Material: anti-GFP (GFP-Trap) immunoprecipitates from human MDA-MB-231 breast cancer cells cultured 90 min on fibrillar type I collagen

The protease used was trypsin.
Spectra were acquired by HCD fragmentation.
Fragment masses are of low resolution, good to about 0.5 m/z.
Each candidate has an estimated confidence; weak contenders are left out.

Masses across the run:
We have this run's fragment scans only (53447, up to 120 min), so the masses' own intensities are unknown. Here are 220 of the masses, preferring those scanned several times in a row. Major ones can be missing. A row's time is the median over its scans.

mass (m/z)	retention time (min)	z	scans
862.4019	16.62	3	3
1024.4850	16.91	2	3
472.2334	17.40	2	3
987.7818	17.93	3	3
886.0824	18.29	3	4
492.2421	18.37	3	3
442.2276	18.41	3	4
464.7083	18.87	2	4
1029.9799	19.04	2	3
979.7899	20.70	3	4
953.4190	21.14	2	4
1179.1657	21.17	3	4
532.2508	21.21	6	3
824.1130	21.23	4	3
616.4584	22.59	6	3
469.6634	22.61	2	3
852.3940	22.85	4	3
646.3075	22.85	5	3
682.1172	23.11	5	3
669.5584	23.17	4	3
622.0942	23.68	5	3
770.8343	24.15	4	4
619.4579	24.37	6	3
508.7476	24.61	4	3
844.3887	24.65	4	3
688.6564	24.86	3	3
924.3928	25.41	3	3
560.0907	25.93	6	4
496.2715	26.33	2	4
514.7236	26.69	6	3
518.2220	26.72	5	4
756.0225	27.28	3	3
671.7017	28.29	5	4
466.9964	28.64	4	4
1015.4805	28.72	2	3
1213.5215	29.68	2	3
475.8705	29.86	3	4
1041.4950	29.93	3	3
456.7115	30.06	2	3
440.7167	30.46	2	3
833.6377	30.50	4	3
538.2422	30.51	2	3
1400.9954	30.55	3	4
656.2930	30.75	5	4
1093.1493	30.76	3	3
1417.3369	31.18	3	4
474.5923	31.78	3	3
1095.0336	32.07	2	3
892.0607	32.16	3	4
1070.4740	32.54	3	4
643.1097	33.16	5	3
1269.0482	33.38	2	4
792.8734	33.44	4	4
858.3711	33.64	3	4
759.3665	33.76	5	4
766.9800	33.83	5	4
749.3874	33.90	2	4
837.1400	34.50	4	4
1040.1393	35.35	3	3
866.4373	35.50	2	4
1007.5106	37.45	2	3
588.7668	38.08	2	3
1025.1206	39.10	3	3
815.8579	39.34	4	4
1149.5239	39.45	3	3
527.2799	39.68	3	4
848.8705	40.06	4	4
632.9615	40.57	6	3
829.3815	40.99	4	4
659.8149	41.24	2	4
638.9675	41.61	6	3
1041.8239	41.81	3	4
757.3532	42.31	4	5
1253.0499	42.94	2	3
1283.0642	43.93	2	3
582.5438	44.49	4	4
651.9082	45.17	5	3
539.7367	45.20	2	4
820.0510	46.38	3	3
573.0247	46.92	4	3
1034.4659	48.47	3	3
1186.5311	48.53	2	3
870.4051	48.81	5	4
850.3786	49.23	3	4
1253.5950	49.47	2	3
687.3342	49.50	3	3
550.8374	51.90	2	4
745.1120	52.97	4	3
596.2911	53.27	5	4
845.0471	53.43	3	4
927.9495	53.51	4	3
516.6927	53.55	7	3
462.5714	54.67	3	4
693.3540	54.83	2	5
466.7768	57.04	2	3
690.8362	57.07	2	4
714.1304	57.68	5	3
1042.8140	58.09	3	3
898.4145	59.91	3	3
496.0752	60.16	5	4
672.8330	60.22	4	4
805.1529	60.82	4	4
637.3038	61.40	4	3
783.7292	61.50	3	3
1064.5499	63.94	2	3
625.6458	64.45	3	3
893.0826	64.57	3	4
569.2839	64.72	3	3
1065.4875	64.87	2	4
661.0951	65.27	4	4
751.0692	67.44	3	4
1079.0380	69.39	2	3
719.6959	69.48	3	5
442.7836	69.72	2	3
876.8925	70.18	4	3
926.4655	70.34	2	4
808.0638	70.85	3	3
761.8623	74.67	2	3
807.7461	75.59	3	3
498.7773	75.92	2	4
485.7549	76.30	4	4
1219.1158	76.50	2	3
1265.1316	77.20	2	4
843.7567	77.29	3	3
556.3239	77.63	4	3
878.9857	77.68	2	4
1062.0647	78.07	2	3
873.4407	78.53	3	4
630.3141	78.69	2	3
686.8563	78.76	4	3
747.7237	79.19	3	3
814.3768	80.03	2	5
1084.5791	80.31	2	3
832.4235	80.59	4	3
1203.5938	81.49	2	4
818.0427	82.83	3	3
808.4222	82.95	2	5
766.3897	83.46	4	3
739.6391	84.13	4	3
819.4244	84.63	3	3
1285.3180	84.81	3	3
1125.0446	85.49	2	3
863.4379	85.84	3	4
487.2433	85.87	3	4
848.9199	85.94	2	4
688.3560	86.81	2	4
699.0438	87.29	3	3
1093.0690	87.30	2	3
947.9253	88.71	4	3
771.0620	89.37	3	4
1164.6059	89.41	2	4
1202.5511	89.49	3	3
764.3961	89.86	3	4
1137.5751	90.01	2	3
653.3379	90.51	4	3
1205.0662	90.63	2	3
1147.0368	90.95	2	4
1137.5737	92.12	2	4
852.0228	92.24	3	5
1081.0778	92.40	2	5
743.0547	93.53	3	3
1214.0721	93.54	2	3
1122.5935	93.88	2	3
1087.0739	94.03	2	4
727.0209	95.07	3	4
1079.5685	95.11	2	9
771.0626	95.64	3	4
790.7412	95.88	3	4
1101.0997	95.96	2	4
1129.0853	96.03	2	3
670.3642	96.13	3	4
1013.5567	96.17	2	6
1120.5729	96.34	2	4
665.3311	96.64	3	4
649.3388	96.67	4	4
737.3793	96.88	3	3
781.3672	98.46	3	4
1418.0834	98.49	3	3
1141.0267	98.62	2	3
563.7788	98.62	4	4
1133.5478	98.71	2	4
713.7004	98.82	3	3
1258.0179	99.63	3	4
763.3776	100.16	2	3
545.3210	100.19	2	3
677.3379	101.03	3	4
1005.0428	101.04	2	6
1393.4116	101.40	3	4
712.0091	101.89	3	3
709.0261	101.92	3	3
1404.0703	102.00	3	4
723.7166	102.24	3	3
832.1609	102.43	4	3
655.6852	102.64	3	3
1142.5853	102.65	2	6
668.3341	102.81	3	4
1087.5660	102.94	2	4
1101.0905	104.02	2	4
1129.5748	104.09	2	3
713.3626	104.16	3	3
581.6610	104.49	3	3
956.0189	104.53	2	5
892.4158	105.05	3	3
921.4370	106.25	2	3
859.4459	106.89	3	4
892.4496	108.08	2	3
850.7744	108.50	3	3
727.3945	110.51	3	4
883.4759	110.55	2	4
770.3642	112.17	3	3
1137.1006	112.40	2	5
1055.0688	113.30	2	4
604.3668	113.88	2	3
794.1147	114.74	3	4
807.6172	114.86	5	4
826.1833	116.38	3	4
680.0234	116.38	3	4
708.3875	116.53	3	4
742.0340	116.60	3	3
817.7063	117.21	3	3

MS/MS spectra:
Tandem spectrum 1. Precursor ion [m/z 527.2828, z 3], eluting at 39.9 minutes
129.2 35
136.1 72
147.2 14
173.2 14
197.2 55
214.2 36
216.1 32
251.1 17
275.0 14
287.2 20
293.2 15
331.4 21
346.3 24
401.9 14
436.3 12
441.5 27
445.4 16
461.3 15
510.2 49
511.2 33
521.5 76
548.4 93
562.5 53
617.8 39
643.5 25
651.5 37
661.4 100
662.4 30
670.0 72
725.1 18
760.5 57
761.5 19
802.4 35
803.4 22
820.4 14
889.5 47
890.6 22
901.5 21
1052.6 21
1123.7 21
Peptide call: QISQAYEVLSDAKK (0.99)
Fragment assignments:
m/z 661.4: y6
m/z 548.4: y5
m/z 521.5: parent-18^3
m/z 670.0: y12^2
m/z 136.1: Imm-Y
m/z 760.5: y7
m/z 562.5: y10^2
m/z 889.5: y8
m/z 617.8: b11^2
m/z 214.2: a2
m/z 802.4: b7-18
m/z 129.2: y1-18
m/z 662.4: y6 iso1
m/z 643.5: y6-18
m/z 346.3: y3
m/z 803.4: b7-18 iso1
m/z 890.6: y8 iso1
m/z 901.5: b8-18
m/z 1052.6: y9
m/z 331.4: y6^2
m/z 1123.7: y10
m/z 761.5: y7 iso1
m/z 445.4: y8^2
m/z 461.3: y4
m/z 401.9: b7-18^2
m/z 820.4: b7
m/z 147.2: y1
m/z 436.3: y8-18^2

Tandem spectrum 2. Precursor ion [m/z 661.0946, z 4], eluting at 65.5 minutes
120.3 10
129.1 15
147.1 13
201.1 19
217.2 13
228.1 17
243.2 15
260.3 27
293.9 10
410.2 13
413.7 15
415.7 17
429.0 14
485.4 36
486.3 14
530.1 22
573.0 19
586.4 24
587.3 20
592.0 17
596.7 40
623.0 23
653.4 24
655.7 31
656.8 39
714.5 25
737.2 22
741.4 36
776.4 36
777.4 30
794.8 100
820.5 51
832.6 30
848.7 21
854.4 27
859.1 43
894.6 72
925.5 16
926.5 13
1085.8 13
Peptide call: ARPFPDGLAEDIDKGEVSARQELK (0.99)
Fragment assignments:
m/z 794.8: y14^2 or b22^3
m/z 894.6: y16^2
m/z 859.1: y15^2
m/z 596.7: y16^3
m/z 656.8: parent-18^4
m/z 741.4: b7
m/z 832.6: b23^3
m/z 260.3: y2
m/z 854.4: b8
m/z 653.4: y18^3
m/z 623.0: y11^2
m/z 530.1: y14^3 or y9^2
m/z 737.2: y13^2
m/z 573.0: y15^3
m/z 228.1: b2
m/z 925.5: b9
m/z 243.2: y2-17
m/z 129.1: y1-18
m/z 147.1: y1
m/z 1085.8: y20^2
m/z 120.3: Imm-F

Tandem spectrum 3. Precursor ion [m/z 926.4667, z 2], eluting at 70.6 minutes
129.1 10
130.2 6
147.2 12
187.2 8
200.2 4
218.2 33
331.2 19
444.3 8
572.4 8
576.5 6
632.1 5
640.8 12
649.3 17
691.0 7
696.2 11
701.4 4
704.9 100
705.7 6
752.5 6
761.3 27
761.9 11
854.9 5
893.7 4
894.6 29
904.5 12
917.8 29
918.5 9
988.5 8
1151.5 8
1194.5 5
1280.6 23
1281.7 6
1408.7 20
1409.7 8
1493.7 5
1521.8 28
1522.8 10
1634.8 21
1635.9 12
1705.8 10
Peptide call: TLNDMRQEYEQLIAK (0.99)
Fragment assignments:
m/z 704.9: y11^2 or b11^2
m/z 218.2: y2
m/z 917.8: parent-18^2
m/z 1521.8: b12
m/z 761.3: b12^2
m/z 1280.6: b10
m/z 1634.8: b13
m/z 1408.7: b11 or y11
m/z 331.2: y3
m/z 147.2: y1
m/z 640.8: b10^2
m/z 1635.9: b13 iso1
m/z 1705.8: b14
m/z 1522.8: b12 iso1
m/z 129.1: y1-18
m/z 1151.5: b9
m/z 988.5: b8
m/z 187.2: a2
m/z 444.3: y4 or b4
m/z 572.4: y5
m/z 1281.7: b10 iso1
m/z 752.5: b12-18^2
m/z 576.5: b9^2
m/z 1493.7: a12
m/z 701.4: y6
m/z 200.2: y2-18

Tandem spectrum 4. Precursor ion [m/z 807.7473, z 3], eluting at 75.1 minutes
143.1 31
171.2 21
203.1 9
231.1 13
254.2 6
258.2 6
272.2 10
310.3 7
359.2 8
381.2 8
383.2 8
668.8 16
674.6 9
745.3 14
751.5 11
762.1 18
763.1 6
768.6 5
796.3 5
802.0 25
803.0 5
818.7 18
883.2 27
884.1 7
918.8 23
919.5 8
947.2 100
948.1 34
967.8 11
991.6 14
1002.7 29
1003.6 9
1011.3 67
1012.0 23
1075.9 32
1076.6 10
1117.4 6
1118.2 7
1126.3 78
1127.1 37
Peptide call: AVTEQGAELSNEERNLLSVAYK (0.90)
Fragment assignments:
m/z 947.2: y17^2
m/z 1126.3: y20^2
m/z 1011.3: y18^2
m/z 1075.9: y19^2
m/z 143.1: a2
m/z 883.2: y15^2
m/z 802.0: parent-18^3
m/z 918.8: y16^2
m/z 171.2: b2
m/z 818.7: y14^2
m/z 762.1: y13^2
m/z 272.2: b3
m/z 674.6: y18^3
m/z 919.5: b17-17^2 or b17-18^2
m/z 383.2: b4-18
m/z 381.2: y3
m/z 310.3: y2
m/z 254.2: b3-18

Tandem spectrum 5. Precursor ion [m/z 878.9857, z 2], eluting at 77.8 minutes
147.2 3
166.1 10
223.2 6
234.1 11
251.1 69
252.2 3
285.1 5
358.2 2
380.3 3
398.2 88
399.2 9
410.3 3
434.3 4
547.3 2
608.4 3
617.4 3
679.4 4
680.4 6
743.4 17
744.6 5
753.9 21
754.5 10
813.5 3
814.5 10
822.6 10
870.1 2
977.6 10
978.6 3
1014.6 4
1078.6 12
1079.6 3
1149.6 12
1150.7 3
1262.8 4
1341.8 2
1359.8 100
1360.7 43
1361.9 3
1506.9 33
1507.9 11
Peptide call: IHFPLATYAPVISAEK (0.99)
Fragment assignments:
m/z 1359.8: y13
m/z 398.2: b3
m/z 251.1: b2
m/z 1360.7: y13 iso1
m/z 1506.9: y14
m/z 753.9: y14^2
m/z 743.4: y7
m/z 1149.6: y11
m/z 1078.6: y10
m/z 1507.9: y14 iso1
m/z 234.1: b2-17
m/z 822.6: y15^2
m/z 814.5: y8
m/z 977.6: y9
m/z 399.2: b3 iso1
m/z 223.2: a2
m/z 680.4: y13^2
m/z 744.6: y7 iso1
m/z 1014.6: b9
m/z 679.4: b6
m/z 434.3: y4
m/z 1262.8: y12
m/z 380.3: b3-18
m/z 608.4: b5
m/z 1150.7: y11 iso1
m/z 1079.6: y10 iso1
m/z 147.2: y1
m/z 978.6: y9 iso1
m/z 813.5: y15-18^2
m/z 870.1: parent-18^2
m/z 1341.8: y13-18
m/z 547.3: y5

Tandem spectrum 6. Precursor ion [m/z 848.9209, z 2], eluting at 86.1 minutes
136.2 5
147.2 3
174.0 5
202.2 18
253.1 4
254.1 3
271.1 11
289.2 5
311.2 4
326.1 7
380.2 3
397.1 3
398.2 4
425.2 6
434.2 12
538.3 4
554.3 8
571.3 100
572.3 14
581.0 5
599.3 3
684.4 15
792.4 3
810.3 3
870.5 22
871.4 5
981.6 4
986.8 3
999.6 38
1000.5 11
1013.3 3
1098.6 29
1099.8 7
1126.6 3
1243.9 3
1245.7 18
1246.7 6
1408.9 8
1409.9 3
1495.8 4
Peptide call: NSSYFVEWIPNNVK (0.99)
Fragment assignments:
m/z 571.3: y5
m/z 999.6: y8
m/z 1098.6: y9
m/z 870.5: y7
m/z 1245.7: y10
m/z 202.2: b2
m/z 684.4: y6
m/z 572.3: y5 iso1
m/z 434.2: b4-18
m/z 271.1: b3-18
m/z 1000.5: y8 iso1
m/z 554.3: y5-17
m/z 1408.9: y11
m/z 1099.8: y9 iso1
m/z 1246.7: y10 iso1
m/z 136.2: Imm-Y
m/z 871.4: y7 iso1
m/z 174.0: a2
m/z 289.2: b3
m/z 1495.8: y12
m/z 981.6: y8-18
m/z 810.3: b7-17
m/z 147.2: y1
m/z 599.3: b5
m/z 1126.6: b9
m/z 1409.9: y11 iso1

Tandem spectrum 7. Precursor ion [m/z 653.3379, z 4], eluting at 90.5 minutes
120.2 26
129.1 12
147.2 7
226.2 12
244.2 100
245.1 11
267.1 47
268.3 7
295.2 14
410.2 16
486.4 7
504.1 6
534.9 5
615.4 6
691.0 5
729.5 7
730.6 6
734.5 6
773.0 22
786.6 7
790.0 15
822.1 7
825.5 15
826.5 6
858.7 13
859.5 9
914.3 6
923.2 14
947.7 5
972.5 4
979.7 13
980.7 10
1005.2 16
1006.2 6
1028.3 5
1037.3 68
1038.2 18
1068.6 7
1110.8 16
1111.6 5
Peptide call: FFDLQM[Oxidation]QLLDKFPIEGGQKDPK (0.99)
Fragment assignments:
m/z 244.2: y2
m/z 267.1: a2
m/z 120.2: Imm-F
m/z 773.0: y20^3
m/z 410.2: b3
m/z 790.0: b20^3
m/z 295.2: b2
m/z 129.1: y1-18
m/z 226.2: y2-18
m/z 147.2: y1
m/z 729.5: y7
m/z 486.4: y9^2
m/z 1068.6: y10
m/z 786.6: y14^2
m/z 615.4: y5
m/z 734.5: y19^3
m/z 534.9: y10^2

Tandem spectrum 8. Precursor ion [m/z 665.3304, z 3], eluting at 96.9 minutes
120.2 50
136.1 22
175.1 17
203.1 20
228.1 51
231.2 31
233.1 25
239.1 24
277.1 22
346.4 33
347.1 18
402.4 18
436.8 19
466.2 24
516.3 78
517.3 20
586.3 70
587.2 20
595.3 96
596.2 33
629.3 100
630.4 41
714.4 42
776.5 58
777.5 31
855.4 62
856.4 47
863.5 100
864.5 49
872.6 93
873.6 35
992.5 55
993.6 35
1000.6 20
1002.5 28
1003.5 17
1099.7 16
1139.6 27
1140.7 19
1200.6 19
Peptide call: THNLEPYFESFINNLR (0.99)
Fragment assignments:
m/z 629.3: y5
m/z 863.5: y7
m/z 595.3: b5
m/z 516.3: y4
m/z 855.4: b7
m/z 776.5: y6
m/z 992.5: y8
m/z 120.2: Imm-F
m/z 864.5: y7 iso1
m/z 630.4: y5 iso1
m/z 993.6: y8 iso1
m/z 596.2: b5 iso1
m/z 777.5: y6 iso1
m/z 1002.5: b8
m/z 1139.6: y9
m/z 239.1: b2
m/z 466.2: b4
m/z 136.1: Imm-Y
m/z 517.3: y4 iso1
m/z 1140.7: y9 iso1
m/z 1200.6: b10-18
m/z 347.1: b6^2
m/z 402.4: y3
m/z 1003.5: b8 iso1
m/z 175.1: y1

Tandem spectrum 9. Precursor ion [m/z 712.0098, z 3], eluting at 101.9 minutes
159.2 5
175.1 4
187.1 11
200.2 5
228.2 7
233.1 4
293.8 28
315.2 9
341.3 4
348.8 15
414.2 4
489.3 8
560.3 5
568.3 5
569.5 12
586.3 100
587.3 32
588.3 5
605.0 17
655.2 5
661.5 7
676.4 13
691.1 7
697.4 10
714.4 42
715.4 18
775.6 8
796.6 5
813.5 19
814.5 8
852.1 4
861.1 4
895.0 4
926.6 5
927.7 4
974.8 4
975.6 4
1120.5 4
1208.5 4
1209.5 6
Peptide call: VEDGPSEFALYIVHESGER (0.90)
Fragment assignments:
m/z 714.4: y6 or b7
m/z 813.5: y7
m/z 605.0: b11^2
m/z 348.8: y6-18^2 or b7-18^2
m/z 697.4: y6-17
m/z 814.5: y7 iso1
m/z 775.6: y13^2
m/z 661.5: b12^2
m/z 560.3: y5-17
m/z 796.6: y7-17
m/z 926.6: y8
m/z 175.1: y1
m/z 1208.5: b11

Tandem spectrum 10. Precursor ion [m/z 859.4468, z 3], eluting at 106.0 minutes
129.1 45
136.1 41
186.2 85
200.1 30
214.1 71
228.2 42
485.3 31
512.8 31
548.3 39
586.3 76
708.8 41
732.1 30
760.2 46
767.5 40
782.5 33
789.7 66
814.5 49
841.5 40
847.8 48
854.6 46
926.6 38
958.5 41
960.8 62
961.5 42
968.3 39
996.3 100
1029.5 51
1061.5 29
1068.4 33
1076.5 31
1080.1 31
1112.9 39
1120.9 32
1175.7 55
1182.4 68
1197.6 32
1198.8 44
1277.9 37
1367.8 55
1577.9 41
Peptide call: NVGESVAAALSPLGIEVDIDVEHGGK (0.90)
Fragment assignments:
m/z 996.3: y20^2
m/z 186.2: a2 or y2-18
m/z 586.3: b6
m/z 214.1: b2
m/z 1182.4: y24^2
m/z 789.7: y15^2
m/z 960.8: y19^2
m/z 1367.8: y13
m/z 854.6: y8
m/z 129.1: y1-18
m/z 1577.9: y15
m/z 1197.6: y11
m/z 485.3: y9^2
m/z 732.1: y14-18^2

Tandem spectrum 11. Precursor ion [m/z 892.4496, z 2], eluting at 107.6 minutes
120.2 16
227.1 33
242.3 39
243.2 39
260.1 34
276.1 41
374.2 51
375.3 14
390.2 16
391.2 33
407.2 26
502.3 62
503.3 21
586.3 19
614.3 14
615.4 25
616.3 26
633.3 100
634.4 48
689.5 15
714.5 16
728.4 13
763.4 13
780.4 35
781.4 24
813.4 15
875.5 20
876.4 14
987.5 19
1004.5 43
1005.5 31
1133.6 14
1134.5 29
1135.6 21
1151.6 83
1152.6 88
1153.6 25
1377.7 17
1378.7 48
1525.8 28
Peptide call: LTGKDVNFEFPEFQL (0.99)
Fragment assignments:
m/z 633.3: y5
m/z 1151.6: b10
m/z 634.4: y5 iso1
m/z 1004.5: b9
m/z 780.4: y6
m/z 260.1: y2
m/z 1005.5: b9 iso1
m/z 1134.5: b10-17
m/z 407.2: y3
m/z 616.3: y5-17
m/z 615.4: y5-18
m/z 1135.6: b10-17 iso1
m/z 875.5: b8
m/z 586.3: a6
m/z 987.5: b9-17
m/z 1377.7: b12
m/z 390.2: y3-17
m/z 120.2: Imm-F
m/z 689.5: b12^2
m/z 614.3: b6
m/z 1133.6: b10-18
m/z 728.4: b7

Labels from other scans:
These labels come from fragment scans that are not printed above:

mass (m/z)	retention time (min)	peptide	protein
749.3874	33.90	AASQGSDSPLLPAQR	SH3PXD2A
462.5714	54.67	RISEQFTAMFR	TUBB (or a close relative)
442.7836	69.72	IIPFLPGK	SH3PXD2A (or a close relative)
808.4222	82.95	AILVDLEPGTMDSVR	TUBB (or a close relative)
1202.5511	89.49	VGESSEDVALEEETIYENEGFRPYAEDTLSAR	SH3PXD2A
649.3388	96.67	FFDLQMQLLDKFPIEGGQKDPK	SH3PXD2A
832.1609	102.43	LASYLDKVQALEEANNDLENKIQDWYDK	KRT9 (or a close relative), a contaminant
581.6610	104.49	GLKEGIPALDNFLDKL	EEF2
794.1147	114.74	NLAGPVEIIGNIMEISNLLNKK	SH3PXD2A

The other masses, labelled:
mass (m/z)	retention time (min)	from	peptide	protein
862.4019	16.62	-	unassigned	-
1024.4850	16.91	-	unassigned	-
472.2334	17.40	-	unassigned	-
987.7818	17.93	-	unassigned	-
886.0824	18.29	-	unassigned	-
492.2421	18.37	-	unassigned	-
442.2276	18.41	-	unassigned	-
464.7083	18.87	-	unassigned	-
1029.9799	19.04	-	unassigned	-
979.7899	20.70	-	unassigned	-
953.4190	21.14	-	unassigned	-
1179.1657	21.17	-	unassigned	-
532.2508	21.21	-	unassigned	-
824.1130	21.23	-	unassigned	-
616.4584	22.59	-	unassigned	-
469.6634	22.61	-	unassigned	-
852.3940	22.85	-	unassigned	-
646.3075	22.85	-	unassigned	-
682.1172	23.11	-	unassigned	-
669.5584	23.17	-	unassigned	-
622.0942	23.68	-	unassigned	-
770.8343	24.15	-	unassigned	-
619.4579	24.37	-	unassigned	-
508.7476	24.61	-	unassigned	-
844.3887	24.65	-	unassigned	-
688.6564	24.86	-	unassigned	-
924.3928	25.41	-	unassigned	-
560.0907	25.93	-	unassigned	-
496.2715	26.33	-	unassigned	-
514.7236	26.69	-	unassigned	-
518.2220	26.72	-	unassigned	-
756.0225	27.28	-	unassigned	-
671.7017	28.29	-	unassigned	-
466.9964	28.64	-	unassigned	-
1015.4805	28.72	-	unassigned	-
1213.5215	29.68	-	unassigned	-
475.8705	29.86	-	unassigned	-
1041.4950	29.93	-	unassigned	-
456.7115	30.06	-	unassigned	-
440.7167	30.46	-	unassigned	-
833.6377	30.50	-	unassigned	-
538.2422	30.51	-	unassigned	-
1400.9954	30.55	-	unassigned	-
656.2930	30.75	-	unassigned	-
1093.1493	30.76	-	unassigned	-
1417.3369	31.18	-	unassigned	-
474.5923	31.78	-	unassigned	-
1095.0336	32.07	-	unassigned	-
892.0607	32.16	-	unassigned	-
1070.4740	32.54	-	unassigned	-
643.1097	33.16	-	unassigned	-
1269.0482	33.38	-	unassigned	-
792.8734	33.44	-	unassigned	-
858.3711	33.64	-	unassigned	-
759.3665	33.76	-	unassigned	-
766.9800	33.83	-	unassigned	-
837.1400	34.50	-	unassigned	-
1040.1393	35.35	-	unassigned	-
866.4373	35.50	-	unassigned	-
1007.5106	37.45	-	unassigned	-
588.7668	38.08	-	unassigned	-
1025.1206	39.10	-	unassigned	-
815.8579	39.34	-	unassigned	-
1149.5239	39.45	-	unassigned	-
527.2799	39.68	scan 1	QISQAYEVLSDAKK	DNAJA1
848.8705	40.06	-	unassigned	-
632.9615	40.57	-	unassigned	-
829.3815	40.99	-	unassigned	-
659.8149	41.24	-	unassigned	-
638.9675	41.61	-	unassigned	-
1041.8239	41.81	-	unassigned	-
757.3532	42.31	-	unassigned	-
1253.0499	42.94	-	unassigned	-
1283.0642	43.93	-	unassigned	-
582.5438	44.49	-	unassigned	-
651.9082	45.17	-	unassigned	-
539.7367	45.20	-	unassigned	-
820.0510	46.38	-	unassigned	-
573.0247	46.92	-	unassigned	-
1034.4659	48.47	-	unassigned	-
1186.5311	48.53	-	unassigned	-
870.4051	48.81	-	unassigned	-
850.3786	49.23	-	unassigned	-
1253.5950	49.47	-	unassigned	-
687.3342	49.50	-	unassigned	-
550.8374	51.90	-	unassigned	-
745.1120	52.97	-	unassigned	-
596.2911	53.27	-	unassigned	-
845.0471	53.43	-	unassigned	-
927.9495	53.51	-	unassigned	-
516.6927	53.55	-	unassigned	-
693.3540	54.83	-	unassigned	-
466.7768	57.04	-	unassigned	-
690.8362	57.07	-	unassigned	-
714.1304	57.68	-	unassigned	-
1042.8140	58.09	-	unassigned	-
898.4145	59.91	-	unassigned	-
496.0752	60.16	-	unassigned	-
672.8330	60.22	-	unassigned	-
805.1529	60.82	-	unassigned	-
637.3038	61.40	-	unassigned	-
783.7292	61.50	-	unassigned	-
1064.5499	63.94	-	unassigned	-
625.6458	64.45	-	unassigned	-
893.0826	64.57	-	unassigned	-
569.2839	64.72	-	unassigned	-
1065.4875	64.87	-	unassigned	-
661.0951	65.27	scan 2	ARPFPDGLAEDIDKGEVSARQELK	EEF2
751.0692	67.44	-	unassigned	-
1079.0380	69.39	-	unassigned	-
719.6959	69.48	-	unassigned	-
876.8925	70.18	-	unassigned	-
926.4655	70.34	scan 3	TLNDMRQEYEQLIAK	KRT9 (or a close relative), a contaminant
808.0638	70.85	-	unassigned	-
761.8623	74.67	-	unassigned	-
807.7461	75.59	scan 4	AVTEQGAELSNEERNLLSVAYK	YWHAQ
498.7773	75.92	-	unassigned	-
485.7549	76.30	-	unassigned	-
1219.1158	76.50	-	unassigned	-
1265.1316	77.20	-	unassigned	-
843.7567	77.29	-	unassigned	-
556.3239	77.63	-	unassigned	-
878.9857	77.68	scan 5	IHFPLATYAPVISAEK	TUBA1A (or a close relative)
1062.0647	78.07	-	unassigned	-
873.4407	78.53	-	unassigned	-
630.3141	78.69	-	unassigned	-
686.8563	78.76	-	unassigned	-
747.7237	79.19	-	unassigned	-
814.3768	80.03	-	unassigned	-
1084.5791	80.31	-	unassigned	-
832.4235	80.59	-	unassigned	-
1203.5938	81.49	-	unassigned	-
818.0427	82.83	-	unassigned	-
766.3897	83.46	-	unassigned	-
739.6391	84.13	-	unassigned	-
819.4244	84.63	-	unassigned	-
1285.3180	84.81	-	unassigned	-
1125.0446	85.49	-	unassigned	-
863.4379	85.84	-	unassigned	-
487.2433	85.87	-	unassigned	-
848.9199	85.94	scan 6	NSSYFVEWIPNNVK	TUBB (or a close relative)
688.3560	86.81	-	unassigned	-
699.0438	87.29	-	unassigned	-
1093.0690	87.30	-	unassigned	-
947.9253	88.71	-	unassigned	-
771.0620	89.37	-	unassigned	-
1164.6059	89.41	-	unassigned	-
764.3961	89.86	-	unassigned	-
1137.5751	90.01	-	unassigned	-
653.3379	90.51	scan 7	FFDLQM[Oxidation]QLLDKFPIEGGQKDPK	SH3PXD2A
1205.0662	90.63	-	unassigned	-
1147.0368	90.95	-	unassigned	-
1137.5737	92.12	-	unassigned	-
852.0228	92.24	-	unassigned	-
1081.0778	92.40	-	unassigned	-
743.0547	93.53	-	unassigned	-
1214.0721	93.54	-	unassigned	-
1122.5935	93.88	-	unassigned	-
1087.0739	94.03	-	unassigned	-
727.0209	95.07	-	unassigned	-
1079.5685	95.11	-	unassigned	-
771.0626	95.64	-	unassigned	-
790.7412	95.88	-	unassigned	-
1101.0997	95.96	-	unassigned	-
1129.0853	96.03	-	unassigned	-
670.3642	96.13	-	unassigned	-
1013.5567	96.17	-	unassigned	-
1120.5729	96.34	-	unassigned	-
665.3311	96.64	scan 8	THNLEPYFESFINNLR	KRT1 (or a close relative), a contaminant
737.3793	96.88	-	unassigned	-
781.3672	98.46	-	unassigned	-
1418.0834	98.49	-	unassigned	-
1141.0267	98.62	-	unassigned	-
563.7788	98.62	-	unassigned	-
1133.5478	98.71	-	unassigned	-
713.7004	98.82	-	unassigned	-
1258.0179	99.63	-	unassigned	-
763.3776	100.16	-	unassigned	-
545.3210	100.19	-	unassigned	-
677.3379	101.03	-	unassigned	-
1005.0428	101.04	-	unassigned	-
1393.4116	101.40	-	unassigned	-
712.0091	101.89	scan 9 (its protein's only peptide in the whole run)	VEDGPSEFALYIVHESGER	RASSF4 (rests on one peptide)
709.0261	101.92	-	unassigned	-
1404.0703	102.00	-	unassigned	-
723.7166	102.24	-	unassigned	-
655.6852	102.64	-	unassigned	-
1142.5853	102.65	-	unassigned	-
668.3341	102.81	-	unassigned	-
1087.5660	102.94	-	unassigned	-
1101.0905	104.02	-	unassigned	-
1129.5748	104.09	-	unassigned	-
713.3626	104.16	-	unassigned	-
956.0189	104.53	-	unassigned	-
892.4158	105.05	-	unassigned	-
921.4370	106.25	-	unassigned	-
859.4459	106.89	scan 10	NVGESVAAALSPLGIEVDIDVEHGGK	SQSTM1
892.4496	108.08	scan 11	LTGKDVNFEFPEFQL	RPS7
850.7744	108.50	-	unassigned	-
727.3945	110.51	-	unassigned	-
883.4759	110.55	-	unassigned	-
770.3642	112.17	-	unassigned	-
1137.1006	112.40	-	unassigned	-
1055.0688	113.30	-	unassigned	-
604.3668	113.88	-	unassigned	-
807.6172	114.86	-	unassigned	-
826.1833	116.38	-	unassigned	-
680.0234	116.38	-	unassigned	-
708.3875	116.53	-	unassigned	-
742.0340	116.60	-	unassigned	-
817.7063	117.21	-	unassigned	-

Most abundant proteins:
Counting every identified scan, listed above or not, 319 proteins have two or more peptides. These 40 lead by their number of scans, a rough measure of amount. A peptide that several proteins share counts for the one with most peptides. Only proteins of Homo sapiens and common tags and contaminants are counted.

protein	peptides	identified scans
SH3 and PX domain-containing protein 2A (SH3PXD2A, Q5TCZ1)	86	217
Tubulin beta chain (TUBB, P07437)	34	209
Keratin, type I cytoskeletal 9 (KRT9, P35527), a common contaminant	32	114
Tubulin alpha-1A chain (TUBA1A, Q71U36) (or a close relative)	21	85
Keratin, type II cytoskeletal 1 (KRT1, P04264), a common contaminant	33	78
Elongation factor 1-alpha 1 (EEF1A1, P68104) (or a close relative)	23	58
Keratin, type I cytoskeletal 10 (KRT10, P13645), a common contaminant	26	54
Golgin subfamily A member 4 (GOLGA4, Q13439)	37	50
Keratin, type II cytoskeletal 2 epidermal (KRT2, P35908), a common contaminant	27	43
Multifunctional protein CAD (CAD, P27708)	35	40
Tubulin beta-4B chain (TUBB4B, P68371) (or a close relative)	5	33
Heat shock cognate 71 kDa protein (HSPA8, P11142)	22	24
Tubulin beta-6 chain (TUBB6, Q9BUF5)	17	23
Stress-70 protein, mitochondrial (HSPA9, P38646)	17	23
Endoplasmic reticulum chaperone BiP (HSPA5, P11021)	16	22
Large ribosomal subunit protein uL4 (RPL4, P36578)	14	22
Large ribosomal subunit protein uL23 (RPL23A, P62750)	10	22
Endoplasmic reticulum resident protein 44 (ERP44, Q9BS26)	13	20
Small ribosomal subunit protein uS5 (RPS2, P15880)	13	19
Large ribosomal subunit protein uL30 (RPL7, P18124)	15	18
Large ribosomal subunit protein uL6 (RPL9, P32969)	12	18
Large ribosomal subunit protein uL3 (RPL3, P39023)	11	18
Small ribosomal subunit protein eS6 (RPS6, P62753)	8	18
Sequestosome-1 (SQSTM1, Q13501)	7	18
Small ribosomal subunit protein uS13 (RPS18, P62269)	12	17
Small ribosomal subunit protein eS19 (RPS19, P39019)	12	17
Small ribosomal subunit protein eS7 (RPS7, P62081)	10	17
Translocon-associated protein subunit delta (SSR4, P51571)	9	17
Neuroblast differentiation-associated protein AHNAK (AHNAK, Q09666)	16	16
Sulfide:quinone oxidoreductase, mitochondrial (SQOR, Q9Y6N5)	13	16
Solute carrier family 25 member 3 (SLC25A3, Q00325)	10	16
Small ribosomal subunit protein uS3 (RPS3, P23396)	10	16
Elongation factor 2 (EEF2, P13639)	9	16
Large ribosomal subunit protein eL6 (RPL6, Q02878)	11	15
Small ribosomal subunit protein uS9 (RPS16, P62249)	11	15
ADP/ATP translocase 2 (SLC25A5, P05141)	10	15
Coatomer subunit alpha (COPA, P53621)	13	14
Small ribosomal subunit protein uS15 (RPS13, P62277)	10	14
Large ribosomal subunit protein uL16 (RPL10, P27635)	7	14
E3 ubiquitin-protein ligase UBR4 (UBR4, Q5T4S7)	13	13